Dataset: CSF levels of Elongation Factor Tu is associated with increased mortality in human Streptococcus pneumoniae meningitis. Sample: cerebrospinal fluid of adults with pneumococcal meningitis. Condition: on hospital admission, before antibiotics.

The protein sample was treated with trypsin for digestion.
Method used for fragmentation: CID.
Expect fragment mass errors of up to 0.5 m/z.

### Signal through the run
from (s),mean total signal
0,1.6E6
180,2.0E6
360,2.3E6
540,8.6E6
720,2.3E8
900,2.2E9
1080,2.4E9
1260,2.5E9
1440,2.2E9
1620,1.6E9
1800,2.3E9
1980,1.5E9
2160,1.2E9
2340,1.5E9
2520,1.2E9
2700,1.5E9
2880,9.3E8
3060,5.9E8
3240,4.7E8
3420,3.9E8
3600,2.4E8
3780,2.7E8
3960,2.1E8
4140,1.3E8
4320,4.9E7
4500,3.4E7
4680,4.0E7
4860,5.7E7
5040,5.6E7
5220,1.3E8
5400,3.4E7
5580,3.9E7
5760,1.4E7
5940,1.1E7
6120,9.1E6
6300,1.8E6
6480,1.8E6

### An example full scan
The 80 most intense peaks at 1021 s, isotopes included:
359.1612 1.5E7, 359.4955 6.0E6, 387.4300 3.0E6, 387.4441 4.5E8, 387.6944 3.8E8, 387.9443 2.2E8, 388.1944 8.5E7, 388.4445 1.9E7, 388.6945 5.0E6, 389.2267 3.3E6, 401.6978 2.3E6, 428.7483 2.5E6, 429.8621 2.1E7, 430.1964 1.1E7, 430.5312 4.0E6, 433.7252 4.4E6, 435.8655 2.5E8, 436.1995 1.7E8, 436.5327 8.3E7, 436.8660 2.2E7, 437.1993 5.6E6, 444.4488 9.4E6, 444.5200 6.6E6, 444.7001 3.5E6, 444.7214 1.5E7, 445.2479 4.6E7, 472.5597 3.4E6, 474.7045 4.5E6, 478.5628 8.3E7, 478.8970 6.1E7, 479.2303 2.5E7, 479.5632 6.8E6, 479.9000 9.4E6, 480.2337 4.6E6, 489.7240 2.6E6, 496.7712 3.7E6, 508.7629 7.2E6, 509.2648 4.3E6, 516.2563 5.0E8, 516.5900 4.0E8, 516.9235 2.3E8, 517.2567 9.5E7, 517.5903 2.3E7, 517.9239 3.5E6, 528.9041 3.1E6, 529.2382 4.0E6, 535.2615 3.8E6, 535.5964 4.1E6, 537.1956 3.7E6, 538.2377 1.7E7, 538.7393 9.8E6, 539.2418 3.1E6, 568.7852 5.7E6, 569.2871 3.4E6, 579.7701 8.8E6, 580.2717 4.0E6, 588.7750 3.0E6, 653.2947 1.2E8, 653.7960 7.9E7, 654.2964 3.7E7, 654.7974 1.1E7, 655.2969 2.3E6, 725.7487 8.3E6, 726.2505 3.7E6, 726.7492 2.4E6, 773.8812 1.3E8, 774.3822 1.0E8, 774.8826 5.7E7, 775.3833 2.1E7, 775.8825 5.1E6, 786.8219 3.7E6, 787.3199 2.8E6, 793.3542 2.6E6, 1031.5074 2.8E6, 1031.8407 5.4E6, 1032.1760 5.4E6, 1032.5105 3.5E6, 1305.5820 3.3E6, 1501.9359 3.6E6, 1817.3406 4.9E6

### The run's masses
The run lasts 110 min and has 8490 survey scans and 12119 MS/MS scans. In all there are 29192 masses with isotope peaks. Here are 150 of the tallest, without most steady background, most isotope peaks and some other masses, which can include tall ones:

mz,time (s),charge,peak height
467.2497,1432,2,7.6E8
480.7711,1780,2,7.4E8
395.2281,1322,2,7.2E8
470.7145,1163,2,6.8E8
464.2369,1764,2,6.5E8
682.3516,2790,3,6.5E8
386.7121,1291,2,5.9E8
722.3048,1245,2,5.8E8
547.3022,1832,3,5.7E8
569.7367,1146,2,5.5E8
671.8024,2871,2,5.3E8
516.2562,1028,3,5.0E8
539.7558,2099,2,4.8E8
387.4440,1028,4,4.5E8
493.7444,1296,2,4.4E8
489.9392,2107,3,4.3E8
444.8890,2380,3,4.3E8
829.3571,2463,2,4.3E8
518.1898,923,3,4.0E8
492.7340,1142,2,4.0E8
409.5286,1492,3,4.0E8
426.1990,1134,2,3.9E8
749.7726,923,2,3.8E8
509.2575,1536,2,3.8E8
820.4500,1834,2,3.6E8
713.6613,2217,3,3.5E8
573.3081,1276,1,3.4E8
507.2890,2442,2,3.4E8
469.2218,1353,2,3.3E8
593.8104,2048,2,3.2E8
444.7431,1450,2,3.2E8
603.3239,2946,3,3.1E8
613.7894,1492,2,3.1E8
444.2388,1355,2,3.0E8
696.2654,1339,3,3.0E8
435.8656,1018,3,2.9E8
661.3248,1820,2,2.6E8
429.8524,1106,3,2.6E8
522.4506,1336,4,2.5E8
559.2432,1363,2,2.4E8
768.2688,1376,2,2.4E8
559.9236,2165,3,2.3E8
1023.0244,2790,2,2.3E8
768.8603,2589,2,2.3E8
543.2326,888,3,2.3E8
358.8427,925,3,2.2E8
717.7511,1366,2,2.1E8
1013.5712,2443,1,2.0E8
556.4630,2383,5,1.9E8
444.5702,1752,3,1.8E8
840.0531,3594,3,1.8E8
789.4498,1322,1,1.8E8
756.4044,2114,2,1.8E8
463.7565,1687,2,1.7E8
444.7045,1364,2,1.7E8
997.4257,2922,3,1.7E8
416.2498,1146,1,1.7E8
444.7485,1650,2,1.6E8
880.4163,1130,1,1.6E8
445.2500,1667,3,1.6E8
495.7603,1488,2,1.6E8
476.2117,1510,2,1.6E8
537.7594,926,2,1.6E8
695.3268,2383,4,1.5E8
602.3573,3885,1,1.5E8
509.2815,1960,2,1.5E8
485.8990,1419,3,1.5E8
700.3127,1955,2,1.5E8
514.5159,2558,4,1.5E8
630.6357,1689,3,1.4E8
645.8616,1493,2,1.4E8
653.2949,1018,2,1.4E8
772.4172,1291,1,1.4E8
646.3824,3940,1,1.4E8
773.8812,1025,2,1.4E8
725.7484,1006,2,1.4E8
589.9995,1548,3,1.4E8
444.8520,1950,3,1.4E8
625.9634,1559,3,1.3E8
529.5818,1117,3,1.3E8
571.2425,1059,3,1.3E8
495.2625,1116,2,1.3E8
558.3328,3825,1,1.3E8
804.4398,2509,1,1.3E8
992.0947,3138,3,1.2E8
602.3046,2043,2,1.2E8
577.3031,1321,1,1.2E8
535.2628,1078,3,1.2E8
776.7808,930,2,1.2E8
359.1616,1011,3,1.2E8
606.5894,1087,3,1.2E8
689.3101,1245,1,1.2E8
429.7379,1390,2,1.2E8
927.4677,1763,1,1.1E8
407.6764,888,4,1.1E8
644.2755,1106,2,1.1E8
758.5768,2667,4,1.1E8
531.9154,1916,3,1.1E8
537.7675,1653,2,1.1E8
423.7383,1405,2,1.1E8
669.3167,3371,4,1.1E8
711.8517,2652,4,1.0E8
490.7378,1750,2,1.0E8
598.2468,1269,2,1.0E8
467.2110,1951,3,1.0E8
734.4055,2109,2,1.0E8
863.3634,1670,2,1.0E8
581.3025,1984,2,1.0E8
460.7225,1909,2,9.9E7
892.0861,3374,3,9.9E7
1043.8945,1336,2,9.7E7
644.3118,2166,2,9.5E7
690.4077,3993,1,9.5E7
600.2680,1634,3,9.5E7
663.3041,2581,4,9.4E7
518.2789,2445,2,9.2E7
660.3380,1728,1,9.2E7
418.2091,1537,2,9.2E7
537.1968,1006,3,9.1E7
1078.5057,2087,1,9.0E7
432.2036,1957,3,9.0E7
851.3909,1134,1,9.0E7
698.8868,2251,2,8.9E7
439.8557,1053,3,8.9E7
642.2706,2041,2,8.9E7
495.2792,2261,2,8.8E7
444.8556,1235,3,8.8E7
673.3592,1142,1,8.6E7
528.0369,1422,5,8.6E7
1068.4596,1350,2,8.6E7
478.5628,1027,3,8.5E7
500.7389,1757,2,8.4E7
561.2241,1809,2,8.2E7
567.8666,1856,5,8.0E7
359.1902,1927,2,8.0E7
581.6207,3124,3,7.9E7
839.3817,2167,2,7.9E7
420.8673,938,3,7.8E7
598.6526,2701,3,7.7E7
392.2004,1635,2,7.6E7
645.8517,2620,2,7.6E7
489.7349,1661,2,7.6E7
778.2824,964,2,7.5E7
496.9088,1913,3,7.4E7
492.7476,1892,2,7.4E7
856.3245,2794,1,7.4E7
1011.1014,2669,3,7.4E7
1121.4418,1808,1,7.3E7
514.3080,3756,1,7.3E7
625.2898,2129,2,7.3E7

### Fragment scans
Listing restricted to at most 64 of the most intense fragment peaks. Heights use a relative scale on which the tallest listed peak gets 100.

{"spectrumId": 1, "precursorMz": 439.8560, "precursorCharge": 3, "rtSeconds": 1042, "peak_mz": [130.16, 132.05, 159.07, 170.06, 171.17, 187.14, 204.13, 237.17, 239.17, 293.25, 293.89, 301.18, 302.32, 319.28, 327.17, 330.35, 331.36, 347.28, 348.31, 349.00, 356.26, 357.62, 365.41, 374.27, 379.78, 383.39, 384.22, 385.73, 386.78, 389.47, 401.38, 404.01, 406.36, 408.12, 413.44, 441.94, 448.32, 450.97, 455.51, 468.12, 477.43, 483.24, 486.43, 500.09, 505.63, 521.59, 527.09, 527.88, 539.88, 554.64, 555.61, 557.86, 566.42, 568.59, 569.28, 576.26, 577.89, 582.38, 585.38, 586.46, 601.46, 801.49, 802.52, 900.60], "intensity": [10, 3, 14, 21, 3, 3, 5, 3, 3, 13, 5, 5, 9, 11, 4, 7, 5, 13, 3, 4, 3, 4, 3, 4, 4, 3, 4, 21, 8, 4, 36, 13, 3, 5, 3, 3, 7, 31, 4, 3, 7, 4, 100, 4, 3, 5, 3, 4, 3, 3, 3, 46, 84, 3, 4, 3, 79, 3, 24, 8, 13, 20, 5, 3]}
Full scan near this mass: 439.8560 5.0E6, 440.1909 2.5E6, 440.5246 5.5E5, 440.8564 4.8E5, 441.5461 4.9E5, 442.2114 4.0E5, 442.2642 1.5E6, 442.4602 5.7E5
Possible identities:
* WC[Carbamidomethyl]AVSEHEATK, 99%
Assigned peaks: 130.16 y1-NH3 | 159.07 imm. W | 293.25 y5^2 | 302.32 y3-NH3 | 319.28 y3 | 347.28 b2 | 401.38 y7^2 | 448.32 y4 | 450.97 y8^2 | 486.43 y9^2 | 566.42 y10^2 | 585.38 y5 | 801.49 y7 | 802.52 y7 isotope | 900.60 y8

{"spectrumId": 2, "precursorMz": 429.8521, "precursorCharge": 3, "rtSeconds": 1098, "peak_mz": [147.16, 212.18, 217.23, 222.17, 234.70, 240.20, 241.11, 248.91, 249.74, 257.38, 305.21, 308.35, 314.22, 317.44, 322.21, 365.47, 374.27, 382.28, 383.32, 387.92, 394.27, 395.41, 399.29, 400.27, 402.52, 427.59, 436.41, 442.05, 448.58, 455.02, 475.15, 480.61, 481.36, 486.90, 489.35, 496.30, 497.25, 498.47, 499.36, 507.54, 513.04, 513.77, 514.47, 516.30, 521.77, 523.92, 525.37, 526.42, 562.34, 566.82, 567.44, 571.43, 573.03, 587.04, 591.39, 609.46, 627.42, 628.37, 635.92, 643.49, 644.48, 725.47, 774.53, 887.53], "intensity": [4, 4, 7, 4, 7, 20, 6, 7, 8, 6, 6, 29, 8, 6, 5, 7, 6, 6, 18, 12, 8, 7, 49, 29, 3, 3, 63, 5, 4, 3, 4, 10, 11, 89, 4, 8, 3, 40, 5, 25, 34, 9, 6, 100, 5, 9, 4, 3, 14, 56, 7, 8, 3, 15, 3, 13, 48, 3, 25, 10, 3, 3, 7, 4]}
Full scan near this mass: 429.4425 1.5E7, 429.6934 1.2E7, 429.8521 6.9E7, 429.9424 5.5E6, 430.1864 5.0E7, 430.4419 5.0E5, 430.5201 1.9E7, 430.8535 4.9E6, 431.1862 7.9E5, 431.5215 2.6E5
Possible identities:
* DFSYNYFGFK, 75%
Assigned peaks: 147.16 y1 | 249.74 y4^2 | 314.22 b5^2 | 481.36 y4-NH3 | 498.47 y4 | 499.36 y4 isotope | 513.04 y8^2 or b4 | 562.34 b9-H2O^2 | 571.43 b9^2 | 587.04 y9^2 | 627.42 b5 | 628.37 b5 isotope

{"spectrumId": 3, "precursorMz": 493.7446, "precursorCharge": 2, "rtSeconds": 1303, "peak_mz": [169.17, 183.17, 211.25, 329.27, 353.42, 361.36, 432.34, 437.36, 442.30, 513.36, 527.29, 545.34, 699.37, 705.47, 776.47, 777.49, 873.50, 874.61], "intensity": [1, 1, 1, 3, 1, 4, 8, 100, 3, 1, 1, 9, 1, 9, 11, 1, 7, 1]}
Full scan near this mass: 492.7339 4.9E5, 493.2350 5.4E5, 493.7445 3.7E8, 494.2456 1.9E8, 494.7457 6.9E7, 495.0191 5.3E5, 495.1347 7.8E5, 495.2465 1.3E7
Possible identities:
* IPAC[Carbamidomethyl]IAGER, 99%
Assigned peaks: 211.25 b2 | 361.36 y3 | 432.34 y4 | 437.36 y8^2 | 442.30 b4 | 545.34 y5 | 705.47 y6 | 776.47 y7 | 777.49 y7 isotope | 873.50 y8 | 874.61 y8 isotope

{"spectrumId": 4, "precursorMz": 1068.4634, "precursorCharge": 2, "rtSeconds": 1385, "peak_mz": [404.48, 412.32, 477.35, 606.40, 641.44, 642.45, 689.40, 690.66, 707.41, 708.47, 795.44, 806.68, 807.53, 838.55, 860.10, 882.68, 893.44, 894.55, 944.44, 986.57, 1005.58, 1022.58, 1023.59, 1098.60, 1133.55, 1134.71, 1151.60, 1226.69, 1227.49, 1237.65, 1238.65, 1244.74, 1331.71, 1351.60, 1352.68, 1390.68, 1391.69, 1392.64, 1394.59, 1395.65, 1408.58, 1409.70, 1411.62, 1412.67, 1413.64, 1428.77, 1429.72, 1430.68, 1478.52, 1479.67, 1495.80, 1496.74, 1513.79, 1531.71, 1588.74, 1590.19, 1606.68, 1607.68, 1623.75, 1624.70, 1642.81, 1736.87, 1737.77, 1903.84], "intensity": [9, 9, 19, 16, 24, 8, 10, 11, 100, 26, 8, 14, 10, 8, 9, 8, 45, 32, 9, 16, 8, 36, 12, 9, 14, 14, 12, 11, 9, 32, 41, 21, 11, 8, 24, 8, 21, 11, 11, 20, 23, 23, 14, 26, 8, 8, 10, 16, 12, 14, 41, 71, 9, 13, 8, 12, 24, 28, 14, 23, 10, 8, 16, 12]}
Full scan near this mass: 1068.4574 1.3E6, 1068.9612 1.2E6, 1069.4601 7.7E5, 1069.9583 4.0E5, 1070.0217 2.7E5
Possible identities:
* VDNALQSGNSQESVTEQDSK, 99%
Assigned peaks: 477.35 y4 | 606.40 y5 | 641.44 b6 | 642.45 b6 isotope | 689.40 y6-H2O | 707.41 y6 | 708.47 y6 isotope | 860.10 y16-H2O^2 | 893.44 y8 | 894.55 y8 isotope | 986.57 b10 | 1005.58 y9-NH3 | 1022.58 y9 | 1023.59 y9 isotope | 1133.55 y10-NH3 | 1226.69 b12-NH3 | 1237.65 y11 | 1351.60 y12 | 1390.68 y13-H2O | 1391.69 y13-NH3 | 1392.64 y13-NH3 isotope | 1408.58 y13 | 1409.70 y13 isotope | 1412.67 b14-NH3 | 1413.64 b14-NH3 isotope | 1429.72 b14 | 1495.80 y14 | 1513.79 b15-NH3 | 1623.75 y15 | 1642.81 b16-NH3 | 1736.87 y16

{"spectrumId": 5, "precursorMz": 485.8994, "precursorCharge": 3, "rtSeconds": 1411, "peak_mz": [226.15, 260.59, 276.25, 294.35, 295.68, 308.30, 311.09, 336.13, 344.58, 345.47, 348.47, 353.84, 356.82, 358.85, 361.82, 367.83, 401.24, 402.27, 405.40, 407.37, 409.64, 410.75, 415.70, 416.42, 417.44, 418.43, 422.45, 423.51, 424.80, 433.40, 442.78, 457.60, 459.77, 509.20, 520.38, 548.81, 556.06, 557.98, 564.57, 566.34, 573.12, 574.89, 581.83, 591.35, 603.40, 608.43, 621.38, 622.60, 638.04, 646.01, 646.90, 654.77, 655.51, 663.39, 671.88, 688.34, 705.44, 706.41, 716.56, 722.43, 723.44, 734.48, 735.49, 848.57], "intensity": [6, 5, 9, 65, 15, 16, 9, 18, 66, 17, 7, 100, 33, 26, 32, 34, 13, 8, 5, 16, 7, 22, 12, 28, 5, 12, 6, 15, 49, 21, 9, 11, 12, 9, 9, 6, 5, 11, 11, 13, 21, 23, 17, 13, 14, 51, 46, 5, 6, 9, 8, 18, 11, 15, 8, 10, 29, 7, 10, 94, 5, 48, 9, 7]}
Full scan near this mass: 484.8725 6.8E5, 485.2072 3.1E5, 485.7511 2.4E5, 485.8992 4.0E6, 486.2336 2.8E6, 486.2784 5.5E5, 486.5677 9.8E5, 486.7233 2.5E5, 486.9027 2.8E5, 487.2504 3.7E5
Possible identities:
* LGHPDTLNQGEFK, 99%
Assigned peaks: 276.25 y2-H2O | 294.35 y2 | 308.30 b3 | 358.85 b7-H2O^2 | 361.82 y6^2 | 367.83 b7^2 | 418.43 y7^2 | 424.80 b8^2 | 520.38 b5 | 574.89 y10^2 | 581.83 b11^2 | 591.35 y5-NH3 | 603.40 b6-H2O | 608.43 y5 | 621.38 b6 | 655.51 b12^2 | 671.88 y12^2 | 705.44 y6-NH3 | 706.41 y6-NH3 isotope | 722.43 y6 | 723.44 y6 isotope | 734.48 b7 | 735.49 b7 isotope | 848.57 b8

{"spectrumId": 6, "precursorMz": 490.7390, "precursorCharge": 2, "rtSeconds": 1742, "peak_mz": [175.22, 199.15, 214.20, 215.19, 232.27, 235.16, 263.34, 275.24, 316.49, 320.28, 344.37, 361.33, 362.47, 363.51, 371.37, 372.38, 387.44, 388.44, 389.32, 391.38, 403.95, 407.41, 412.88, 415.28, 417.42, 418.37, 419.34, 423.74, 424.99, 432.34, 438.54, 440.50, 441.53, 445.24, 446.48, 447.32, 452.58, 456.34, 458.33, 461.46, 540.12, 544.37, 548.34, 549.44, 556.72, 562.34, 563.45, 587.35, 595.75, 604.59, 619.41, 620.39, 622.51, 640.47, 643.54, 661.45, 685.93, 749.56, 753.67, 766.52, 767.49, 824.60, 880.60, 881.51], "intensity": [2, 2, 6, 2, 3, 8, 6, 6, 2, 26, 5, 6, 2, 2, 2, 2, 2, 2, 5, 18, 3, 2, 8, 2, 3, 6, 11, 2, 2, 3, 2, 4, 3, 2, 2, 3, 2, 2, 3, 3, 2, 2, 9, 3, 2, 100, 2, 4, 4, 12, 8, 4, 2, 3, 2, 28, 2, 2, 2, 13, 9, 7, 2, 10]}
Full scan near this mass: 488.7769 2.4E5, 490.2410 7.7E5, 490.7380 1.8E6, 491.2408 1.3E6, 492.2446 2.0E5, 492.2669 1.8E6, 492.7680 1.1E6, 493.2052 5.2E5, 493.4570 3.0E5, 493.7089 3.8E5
Possible identities:
* VGYVSGWGR, 99%
Assigned peaks: 175.22 y1 | 214.20 y2-H2O | 232.27 y2 | 320.28 b3 | 391.38 a4 | 412.88 y7^2 | 418.37 y3 | 419.34 b4 | 458.33 y4-NH3 | 562.34 y5 | 661.45 y6 | 824.60 y7 | 881.51 y8

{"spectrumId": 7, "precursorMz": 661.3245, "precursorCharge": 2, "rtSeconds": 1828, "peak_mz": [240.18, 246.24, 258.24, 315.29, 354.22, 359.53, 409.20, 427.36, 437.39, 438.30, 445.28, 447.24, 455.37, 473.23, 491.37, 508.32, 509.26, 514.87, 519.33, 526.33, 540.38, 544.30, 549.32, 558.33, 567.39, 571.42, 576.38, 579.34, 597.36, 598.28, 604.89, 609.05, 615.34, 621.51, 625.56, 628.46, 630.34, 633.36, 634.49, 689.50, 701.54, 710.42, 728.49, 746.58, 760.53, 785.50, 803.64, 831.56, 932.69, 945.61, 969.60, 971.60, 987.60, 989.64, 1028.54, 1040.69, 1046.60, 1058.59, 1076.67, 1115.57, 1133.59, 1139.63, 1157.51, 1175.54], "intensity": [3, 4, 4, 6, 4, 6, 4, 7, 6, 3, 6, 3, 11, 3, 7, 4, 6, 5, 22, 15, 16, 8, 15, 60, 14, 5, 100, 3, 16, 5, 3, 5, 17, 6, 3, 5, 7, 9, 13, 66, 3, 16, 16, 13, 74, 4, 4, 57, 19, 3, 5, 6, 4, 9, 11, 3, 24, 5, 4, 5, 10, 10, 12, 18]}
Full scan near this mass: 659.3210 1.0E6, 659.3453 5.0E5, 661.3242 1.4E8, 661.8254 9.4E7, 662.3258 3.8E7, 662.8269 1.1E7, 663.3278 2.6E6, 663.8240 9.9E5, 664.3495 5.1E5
Possible identities:
* STSGGTAALGC[Carbamidomethyl]LVK, 99%
Assigned peaks: 246.24 y2 | 258.24 b3-H2O | 315.29 b4-H2O | 473.23 b6-H2O | 491.37 b6 | 519.33 y4 | 544.30 b7-H2O | 558.33 y5-H2O or y12-H2O^2 | 567.39 y12^2 | 576.38 y5 | 615.34 b8-H2O | 633.36 b8 | 689.50 y6 | 728.49 b9-H2O | 746.58 b9 | 760.53 y7 | 785.50 b10-H2O | 831.56 y8 | 932.69 y9 | 945.61 b11-H2O | 971.60 y10-H2O | 989.64 y10 | 1028.54 y11-H2O | 1046.60 y11 | 1058.59 b12-H2O | 1076.67 b12 | 1115.57 y12-H2O | 1133.59 y12 | 1175.54 b13

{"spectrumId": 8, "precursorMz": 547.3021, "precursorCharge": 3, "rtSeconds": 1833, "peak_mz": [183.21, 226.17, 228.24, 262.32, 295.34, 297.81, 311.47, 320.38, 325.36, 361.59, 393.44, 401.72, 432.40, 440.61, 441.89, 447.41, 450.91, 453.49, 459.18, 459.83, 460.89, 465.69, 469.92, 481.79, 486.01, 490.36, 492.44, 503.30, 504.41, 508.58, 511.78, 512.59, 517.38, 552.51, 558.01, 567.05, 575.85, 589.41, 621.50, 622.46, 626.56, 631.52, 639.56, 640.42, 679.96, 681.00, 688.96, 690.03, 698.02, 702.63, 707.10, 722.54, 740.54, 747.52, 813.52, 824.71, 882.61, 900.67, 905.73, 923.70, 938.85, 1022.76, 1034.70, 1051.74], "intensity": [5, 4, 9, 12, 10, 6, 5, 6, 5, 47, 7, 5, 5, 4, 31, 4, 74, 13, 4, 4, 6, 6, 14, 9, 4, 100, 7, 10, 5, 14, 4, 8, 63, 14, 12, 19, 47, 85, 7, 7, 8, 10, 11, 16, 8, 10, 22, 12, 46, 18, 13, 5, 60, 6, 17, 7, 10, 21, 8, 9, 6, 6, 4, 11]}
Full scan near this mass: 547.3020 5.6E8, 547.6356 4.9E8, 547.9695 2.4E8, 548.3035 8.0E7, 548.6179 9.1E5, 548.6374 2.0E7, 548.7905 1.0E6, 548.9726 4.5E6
Possible identities:
* KVPQVSTPTLVEVSR, 99%
Assigned peaks: 228.24 b2 | 262.32 y2 | 295.34 y5^2 | 320.38 b6^2 | 325.36 b3 | 393.44 y7-H2O^2 | 441.89 y8-H2O^2 | 450.91 y8^2 | 453.49 b4 | 460.89 b9-H2O^2 | 469.92 b9^2 | 490.36 y4 | 492.44 y9-H2O^2 | 517.38 b10-H2O^2 | 552.51 b5 | 567.05 b11-H2O^2 | 575.85 b11^2 | 589.41 y5 | 621.50 b6-H2O | 622.46 b6-NH3 | 631.52 b12-H2O^2 | 639.56 b6 | 640.42 b12^2 | 681.00 b13-H2O^2 | 698.02 y13-H2O^2 | 702.63 y6 | 707.10 y13^2 | 722.54 b7-H2O | 740.54 b7 | 747.52 y14-H2O^2 | 882.61 y8-H2O | 900.67 y8 | 1034.70 b10-NH3 | 1051.74 b10

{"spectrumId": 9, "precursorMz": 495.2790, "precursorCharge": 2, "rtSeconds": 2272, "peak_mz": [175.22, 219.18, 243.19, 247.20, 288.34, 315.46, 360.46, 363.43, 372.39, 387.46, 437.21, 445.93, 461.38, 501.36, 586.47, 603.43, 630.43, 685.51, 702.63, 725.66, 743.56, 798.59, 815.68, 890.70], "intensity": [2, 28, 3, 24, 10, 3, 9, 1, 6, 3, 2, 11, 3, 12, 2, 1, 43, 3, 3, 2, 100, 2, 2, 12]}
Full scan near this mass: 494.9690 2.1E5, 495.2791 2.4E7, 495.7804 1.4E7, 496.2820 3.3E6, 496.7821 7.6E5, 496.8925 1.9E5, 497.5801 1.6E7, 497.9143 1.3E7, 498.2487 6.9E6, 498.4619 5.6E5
Possible identities:
* VFLENVIR, 99%
Assigned peaks: 175.22 y1 | 219.18 a2 | 247.20 b2 | 288.34 y2 | 360.46 b3 | 372.39 y6^2 | 387.46 y3 | 445.93 y7^2 | 461.38 a4 | 501.36 y4 | 586.47 b5-NH3 | 603.43 b5 | 630.43 y5 | 685.51 b6-NH3 | 702.63 b6 | 725.66 y6-H2O | 743.56 y6 | 798.59 b7-NH3 | 815.68 b7 | 890.70 y7

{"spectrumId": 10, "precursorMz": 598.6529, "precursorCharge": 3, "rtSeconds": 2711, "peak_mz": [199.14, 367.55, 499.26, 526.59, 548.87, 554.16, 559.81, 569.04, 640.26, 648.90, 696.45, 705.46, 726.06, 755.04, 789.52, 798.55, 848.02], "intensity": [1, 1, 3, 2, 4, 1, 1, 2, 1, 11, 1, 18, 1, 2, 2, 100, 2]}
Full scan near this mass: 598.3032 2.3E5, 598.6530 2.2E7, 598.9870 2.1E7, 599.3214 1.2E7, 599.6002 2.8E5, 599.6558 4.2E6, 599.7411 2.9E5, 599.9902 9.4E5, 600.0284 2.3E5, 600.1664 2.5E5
Possible identities:
* VVSVLTVVHQDWLNGK, 90%
Assigned peaks: 199.14 b2 | 499.26 y8^2 | 548.87 y9^2 | 648.90 y11^2 | 705.46 y12^2 | 755.04 y13^2 | 789.52 y14-H2O^2 | 798.55 y14^2 | 848.02 y15^2

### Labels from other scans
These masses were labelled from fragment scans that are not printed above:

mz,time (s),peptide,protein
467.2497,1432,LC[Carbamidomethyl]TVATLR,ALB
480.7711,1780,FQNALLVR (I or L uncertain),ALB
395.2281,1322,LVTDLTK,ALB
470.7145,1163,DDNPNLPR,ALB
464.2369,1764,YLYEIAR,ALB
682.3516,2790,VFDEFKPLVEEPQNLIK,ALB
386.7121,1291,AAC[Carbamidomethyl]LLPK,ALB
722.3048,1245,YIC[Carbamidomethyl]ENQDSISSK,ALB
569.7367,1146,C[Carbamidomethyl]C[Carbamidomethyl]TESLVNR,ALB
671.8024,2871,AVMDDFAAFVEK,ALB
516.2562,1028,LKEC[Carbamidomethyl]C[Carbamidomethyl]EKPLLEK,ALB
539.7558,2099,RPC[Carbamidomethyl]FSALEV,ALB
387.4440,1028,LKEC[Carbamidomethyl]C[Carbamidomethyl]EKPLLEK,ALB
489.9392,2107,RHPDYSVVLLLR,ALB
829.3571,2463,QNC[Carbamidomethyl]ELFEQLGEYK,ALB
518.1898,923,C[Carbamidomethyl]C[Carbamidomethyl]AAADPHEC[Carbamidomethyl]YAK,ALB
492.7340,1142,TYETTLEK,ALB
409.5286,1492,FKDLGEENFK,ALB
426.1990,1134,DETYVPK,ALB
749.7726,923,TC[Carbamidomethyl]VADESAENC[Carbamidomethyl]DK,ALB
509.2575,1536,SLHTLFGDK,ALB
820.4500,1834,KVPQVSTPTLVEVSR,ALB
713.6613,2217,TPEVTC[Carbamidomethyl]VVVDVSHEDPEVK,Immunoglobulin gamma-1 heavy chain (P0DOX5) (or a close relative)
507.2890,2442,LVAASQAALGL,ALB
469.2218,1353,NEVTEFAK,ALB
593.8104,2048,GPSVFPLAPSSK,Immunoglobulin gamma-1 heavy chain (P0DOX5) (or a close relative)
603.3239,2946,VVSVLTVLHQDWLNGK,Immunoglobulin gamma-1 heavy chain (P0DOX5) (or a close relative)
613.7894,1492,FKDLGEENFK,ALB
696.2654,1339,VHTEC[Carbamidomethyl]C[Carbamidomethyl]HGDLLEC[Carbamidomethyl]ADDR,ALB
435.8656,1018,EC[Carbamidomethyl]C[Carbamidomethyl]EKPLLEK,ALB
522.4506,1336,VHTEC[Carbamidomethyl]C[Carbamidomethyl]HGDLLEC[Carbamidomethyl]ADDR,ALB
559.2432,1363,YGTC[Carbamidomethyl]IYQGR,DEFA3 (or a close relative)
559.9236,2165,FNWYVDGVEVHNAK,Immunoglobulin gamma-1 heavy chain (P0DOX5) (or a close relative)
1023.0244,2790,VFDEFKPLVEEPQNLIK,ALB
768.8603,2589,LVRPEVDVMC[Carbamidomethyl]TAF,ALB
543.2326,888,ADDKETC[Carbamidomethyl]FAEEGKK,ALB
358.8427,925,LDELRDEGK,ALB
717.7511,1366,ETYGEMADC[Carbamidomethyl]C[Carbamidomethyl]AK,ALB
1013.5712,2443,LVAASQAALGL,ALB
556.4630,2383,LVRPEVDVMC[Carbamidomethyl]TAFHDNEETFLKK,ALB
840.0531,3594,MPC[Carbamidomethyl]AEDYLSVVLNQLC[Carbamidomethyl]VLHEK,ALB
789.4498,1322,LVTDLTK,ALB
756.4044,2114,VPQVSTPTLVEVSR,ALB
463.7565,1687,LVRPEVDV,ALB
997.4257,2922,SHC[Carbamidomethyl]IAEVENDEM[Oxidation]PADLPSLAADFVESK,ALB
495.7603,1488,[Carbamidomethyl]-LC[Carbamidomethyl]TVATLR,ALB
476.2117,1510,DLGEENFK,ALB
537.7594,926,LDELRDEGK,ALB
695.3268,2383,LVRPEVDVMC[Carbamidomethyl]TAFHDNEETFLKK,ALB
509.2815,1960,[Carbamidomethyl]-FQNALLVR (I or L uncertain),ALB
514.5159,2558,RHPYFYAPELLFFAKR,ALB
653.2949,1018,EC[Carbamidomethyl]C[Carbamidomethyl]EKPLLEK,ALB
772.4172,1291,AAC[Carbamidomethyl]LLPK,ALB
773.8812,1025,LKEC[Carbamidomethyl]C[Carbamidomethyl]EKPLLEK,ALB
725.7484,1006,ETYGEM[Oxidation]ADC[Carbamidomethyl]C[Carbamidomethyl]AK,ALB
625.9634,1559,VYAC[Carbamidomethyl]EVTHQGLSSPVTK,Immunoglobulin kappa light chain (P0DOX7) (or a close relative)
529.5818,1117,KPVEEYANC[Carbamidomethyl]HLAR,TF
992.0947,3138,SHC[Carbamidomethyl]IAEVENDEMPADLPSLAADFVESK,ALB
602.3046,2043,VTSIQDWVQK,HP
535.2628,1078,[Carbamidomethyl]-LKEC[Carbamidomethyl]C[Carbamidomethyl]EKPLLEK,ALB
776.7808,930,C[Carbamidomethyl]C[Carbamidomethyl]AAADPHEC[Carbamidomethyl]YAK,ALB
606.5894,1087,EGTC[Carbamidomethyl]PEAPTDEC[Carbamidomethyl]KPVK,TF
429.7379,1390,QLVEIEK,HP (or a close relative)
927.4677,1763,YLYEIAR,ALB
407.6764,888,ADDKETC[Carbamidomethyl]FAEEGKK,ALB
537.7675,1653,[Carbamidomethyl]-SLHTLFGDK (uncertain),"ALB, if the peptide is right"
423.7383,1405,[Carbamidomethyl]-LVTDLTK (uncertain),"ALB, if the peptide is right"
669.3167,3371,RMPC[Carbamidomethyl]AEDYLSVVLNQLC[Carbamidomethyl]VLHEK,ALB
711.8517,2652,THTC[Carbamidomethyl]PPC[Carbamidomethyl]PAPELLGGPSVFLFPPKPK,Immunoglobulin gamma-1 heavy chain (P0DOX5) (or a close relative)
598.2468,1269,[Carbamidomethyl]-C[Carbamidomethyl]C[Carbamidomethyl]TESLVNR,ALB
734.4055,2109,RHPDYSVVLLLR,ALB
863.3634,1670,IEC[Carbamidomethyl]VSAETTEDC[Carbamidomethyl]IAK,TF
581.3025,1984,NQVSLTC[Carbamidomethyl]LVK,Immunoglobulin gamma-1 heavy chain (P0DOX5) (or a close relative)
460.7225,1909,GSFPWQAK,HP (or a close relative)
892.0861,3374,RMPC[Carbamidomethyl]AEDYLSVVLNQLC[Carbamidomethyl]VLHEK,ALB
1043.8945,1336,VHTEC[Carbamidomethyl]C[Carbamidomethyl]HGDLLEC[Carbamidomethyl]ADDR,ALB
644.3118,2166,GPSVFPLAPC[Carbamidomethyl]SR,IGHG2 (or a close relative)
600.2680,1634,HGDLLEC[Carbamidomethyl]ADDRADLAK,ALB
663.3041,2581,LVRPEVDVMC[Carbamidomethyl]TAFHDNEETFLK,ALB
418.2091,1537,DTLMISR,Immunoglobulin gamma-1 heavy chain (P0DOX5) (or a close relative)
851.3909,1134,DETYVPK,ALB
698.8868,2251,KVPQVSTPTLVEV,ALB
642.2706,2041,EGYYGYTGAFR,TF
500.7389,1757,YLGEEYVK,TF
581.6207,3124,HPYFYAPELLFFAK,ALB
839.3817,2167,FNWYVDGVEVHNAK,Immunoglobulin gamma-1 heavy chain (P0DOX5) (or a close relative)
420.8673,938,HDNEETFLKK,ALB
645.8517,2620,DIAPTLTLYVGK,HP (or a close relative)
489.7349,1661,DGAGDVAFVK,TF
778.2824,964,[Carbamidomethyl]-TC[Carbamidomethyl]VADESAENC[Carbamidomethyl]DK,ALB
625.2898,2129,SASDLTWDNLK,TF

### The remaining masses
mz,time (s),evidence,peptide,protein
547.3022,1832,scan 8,KVPQVSTPTLVEVSR,ALB
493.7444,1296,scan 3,IPAC[Carbamidomethyl]IAGER,DEFA3 (or a close relative)
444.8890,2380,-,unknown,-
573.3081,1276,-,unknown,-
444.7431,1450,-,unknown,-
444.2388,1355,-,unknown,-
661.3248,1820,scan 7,STSGGTAALGC[Carbamidomethyl]LVK,Immunoglobulin gamma-1 heavy chain (P0DOX5) (or a close relative)
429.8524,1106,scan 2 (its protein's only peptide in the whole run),DFSYNYFGFK (uncertain),"RRM1, if the peptide is right (rests on one peptide)"
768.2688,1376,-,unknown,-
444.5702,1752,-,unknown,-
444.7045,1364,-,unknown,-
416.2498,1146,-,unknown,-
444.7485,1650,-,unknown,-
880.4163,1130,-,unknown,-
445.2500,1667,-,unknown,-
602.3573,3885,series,"likely a PEG-type polymer or detergent, in a series with steps of C2H4O",-
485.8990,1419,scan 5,LGHPDTLNQGEFK,S100A9
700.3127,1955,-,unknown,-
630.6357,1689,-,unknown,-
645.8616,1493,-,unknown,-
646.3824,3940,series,"likely a PEG-type polymer or detergent, in a series with steps of C2H4O",-
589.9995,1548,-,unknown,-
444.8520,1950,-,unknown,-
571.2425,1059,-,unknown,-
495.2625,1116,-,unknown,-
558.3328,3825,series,"likely a PEG-type polymer or detergent, in a series with steps of C2H4O",-
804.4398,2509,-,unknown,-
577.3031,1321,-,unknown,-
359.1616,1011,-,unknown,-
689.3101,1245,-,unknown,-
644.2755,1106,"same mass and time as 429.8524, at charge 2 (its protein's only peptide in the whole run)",DFSYNYFGFK (uncertain),"RRM1, if the peptide is right (rests on one peptide)"
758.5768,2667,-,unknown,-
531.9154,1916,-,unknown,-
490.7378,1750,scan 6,VGYVSGWGR,HP
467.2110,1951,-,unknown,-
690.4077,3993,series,"likely a PEG-type polymer or detergent, in a series with steps of C2H4O",-
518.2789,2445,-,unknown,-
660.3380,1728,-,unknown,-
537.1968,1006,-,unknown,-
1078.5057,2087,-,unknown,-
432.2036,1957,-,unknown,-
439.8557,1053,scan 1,WC[Carbamidomethyl]AVSEHEATK,TF
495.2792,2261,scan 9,VFLENVIR,H4C1
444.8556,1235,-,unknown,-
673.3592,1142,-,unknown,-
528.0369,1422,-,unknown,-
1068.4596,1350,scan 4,VDNALQSGNSQESVTEQDSK,Immunoglobulin kappa light chain (P0DOX7) (or a close relative)
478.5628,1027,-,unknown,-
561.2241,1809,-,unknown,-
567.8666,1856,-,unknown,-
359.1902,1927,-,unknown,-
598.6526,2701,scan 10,VVSVLTVVHQDWLNGK,IGHG2
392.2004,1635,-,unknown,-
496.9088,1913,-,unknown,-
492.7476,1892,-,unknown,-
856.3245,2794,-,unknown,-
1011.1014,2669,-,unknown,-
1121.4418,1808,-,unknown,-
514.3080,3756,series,"likely a PEG-type polymer or detergent, in a series with steps of C2H4O",-

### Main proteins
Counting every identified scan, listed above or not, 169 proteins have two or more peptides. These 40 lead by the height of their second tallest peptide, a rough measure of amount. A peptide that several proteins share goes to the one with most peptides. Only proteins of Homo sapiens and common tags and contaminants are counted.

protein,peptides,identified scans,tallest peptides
"Albumin (ALB, P02768)",186,1469,7.9E8 7.6E8 7.4E8
Immunoglobulin gamma-1 heavy chain (P0DOX5),42,184,3.6E8 3.5E8 3.2E8
"Neutrophil defensin 3 (DEFA3, P59666) (or a close relative)",5,14,4.4E8 2.4E8 7.3E6
"Serotransferrin (TF, P02787)",78,225,1.3E8 1.3E8 1.2E8
"Haptoglobin (HP, P00738)",51,120,1.2E8 1.2E8 1.0E8
Immunoglobulin kappa light chain (P0DOX7),20,88,1.3E8 8.6E7 6.5E7
"Protein S100-A9 (S100A9, P06702)",13,46,1.5E8 8.6E7 5.4E7
"Immunoglobulin heavy constant gamma 2 (IGHG2, P01859)",14,43,9.5E7 7.7E7 5.4E7
"Alpha-1-acid glycoprotein 1 (ORM1, P02763)",12,40,7.0E7 6.9E7 6.5E7
Immunoglobulin lambda-1 light chain (P0DOX8) (or a close relative),12,36,7.0E7 6.5E7 1.9E7
"Histone H4 (H4C1, P62805)",12,28,8.8E7 6.2E7 3.4E7
"Protein S100-A8 (S100A8, P05109)",16,35,1.0E8 5.9E7 4.2E7
"Actin, cytoplasmic 2 (ACTG1, P63261)",31,42,6.4E7 5.7E7 3.2E7
"Fibrinogen beta chain (FGB, P02675)",36,73,4.7E7 4.1E7 3.8E7
"Fibrinogen gamma chain (FGG, P02679)",41,76,4.9E7 3.9E7 3.8E7
"Histone H2B type 1-D (H2BC5, P58876) (or a close relative)",13,25,7.9E7 3.7E7 1.9E7
"Fibrinogen alpha chain (FGA, P02671)",32,56,4.5E7 3.6E7 1.6E7
"Apolipoprotein D (APOD, P05090)",9,14,5.6E7 3.4E7 2.2E7
"Immunoglobulin heavy constant gamma 3 (IGHG3, P01860)",6,18,4.1E7 3.2E7 2.1E7
"Complement C3 (C3, P01024)",90,159,3.1E7 3.1E7 2.7E7
Immunoglobulin alpha-2 heavy chain (P0DOX2),11,18,4.1E7 3.1E7 1.1E7
"Lysozyme C (LYZ, P61626)",14,23,3.5E7 3.0E7 2.9E7
"Alpha-1-antitrypsin (SERPINA1, P01009)",45,68,3.0E7 2.9E7 2.0E7
"Apolipoprotein A-I (APOA1, P02647)",28,44,3.6E7 2.9E7 2.2E7
"Prostaglandin-H2 D-isomerase (PTGDS, P41222)",11,25,3.9E7 2.6E7 2.5E7
"Alpha-2-macroglobulin (A2M, P01023)",66,120,2.8E7 2.5E7 2.2E7
"Hemopexin (HPX, P02790)",22,48,2.8E7 2.5E7 2.0E7
"Myeloperoxidase (MPO, P05164)",34,65,3.0E7 2.3E7 2.0E7
"Serum amyloid A-1 protein (SAA1, P0DJI8)",9,17,2.6E7 2.2E7 1.7E7
"Vitamin D-binding protein (GC, P02774)",26,53,3.1E7 2.1E7 1.5E7
"Immunoglobulin heavy constant alpha 1 (IGHA1, P01876)",7,17,2.2E7 1.8E7 1.8E7
"Metalloproteinase inhibitor 1 (TIMP1, P01033)",7,14,2.6E7 1.7E7 9.9E6
"Lactotransferrin (LTF, P02788)",41,69,1.7E7 1.6E7 1.5E7
"Alpha-2-HS-glycoprotein (AHSG, P02765)",14,30,2.4E7 1.6E7 1.5E7
"Neutrophil elastase (ELANE, P08246)",14,21,6.3E7 1.6E7 1.0E7
"Complement C4-B (C4B, P0C0L5)",53,66,1.7E7 1.4E7 1.1E7
"Profilin-1 (PFN1, P07737)",10,16,1.5E7 1.4E7 1.4E7
"Ceruloplasmin (CP, P00450)",33,48,1.3E7 1.3E7 1.3E7
"Thymosin beta-4 (TMSB4X, P62328)",4,10,1.6E7 1.3E7 1.2E7
"Immunoglobulin kappa variable 3-20 (IGKV3-20, P01619)",5,8,1.4E7 1.3E7 9.5E6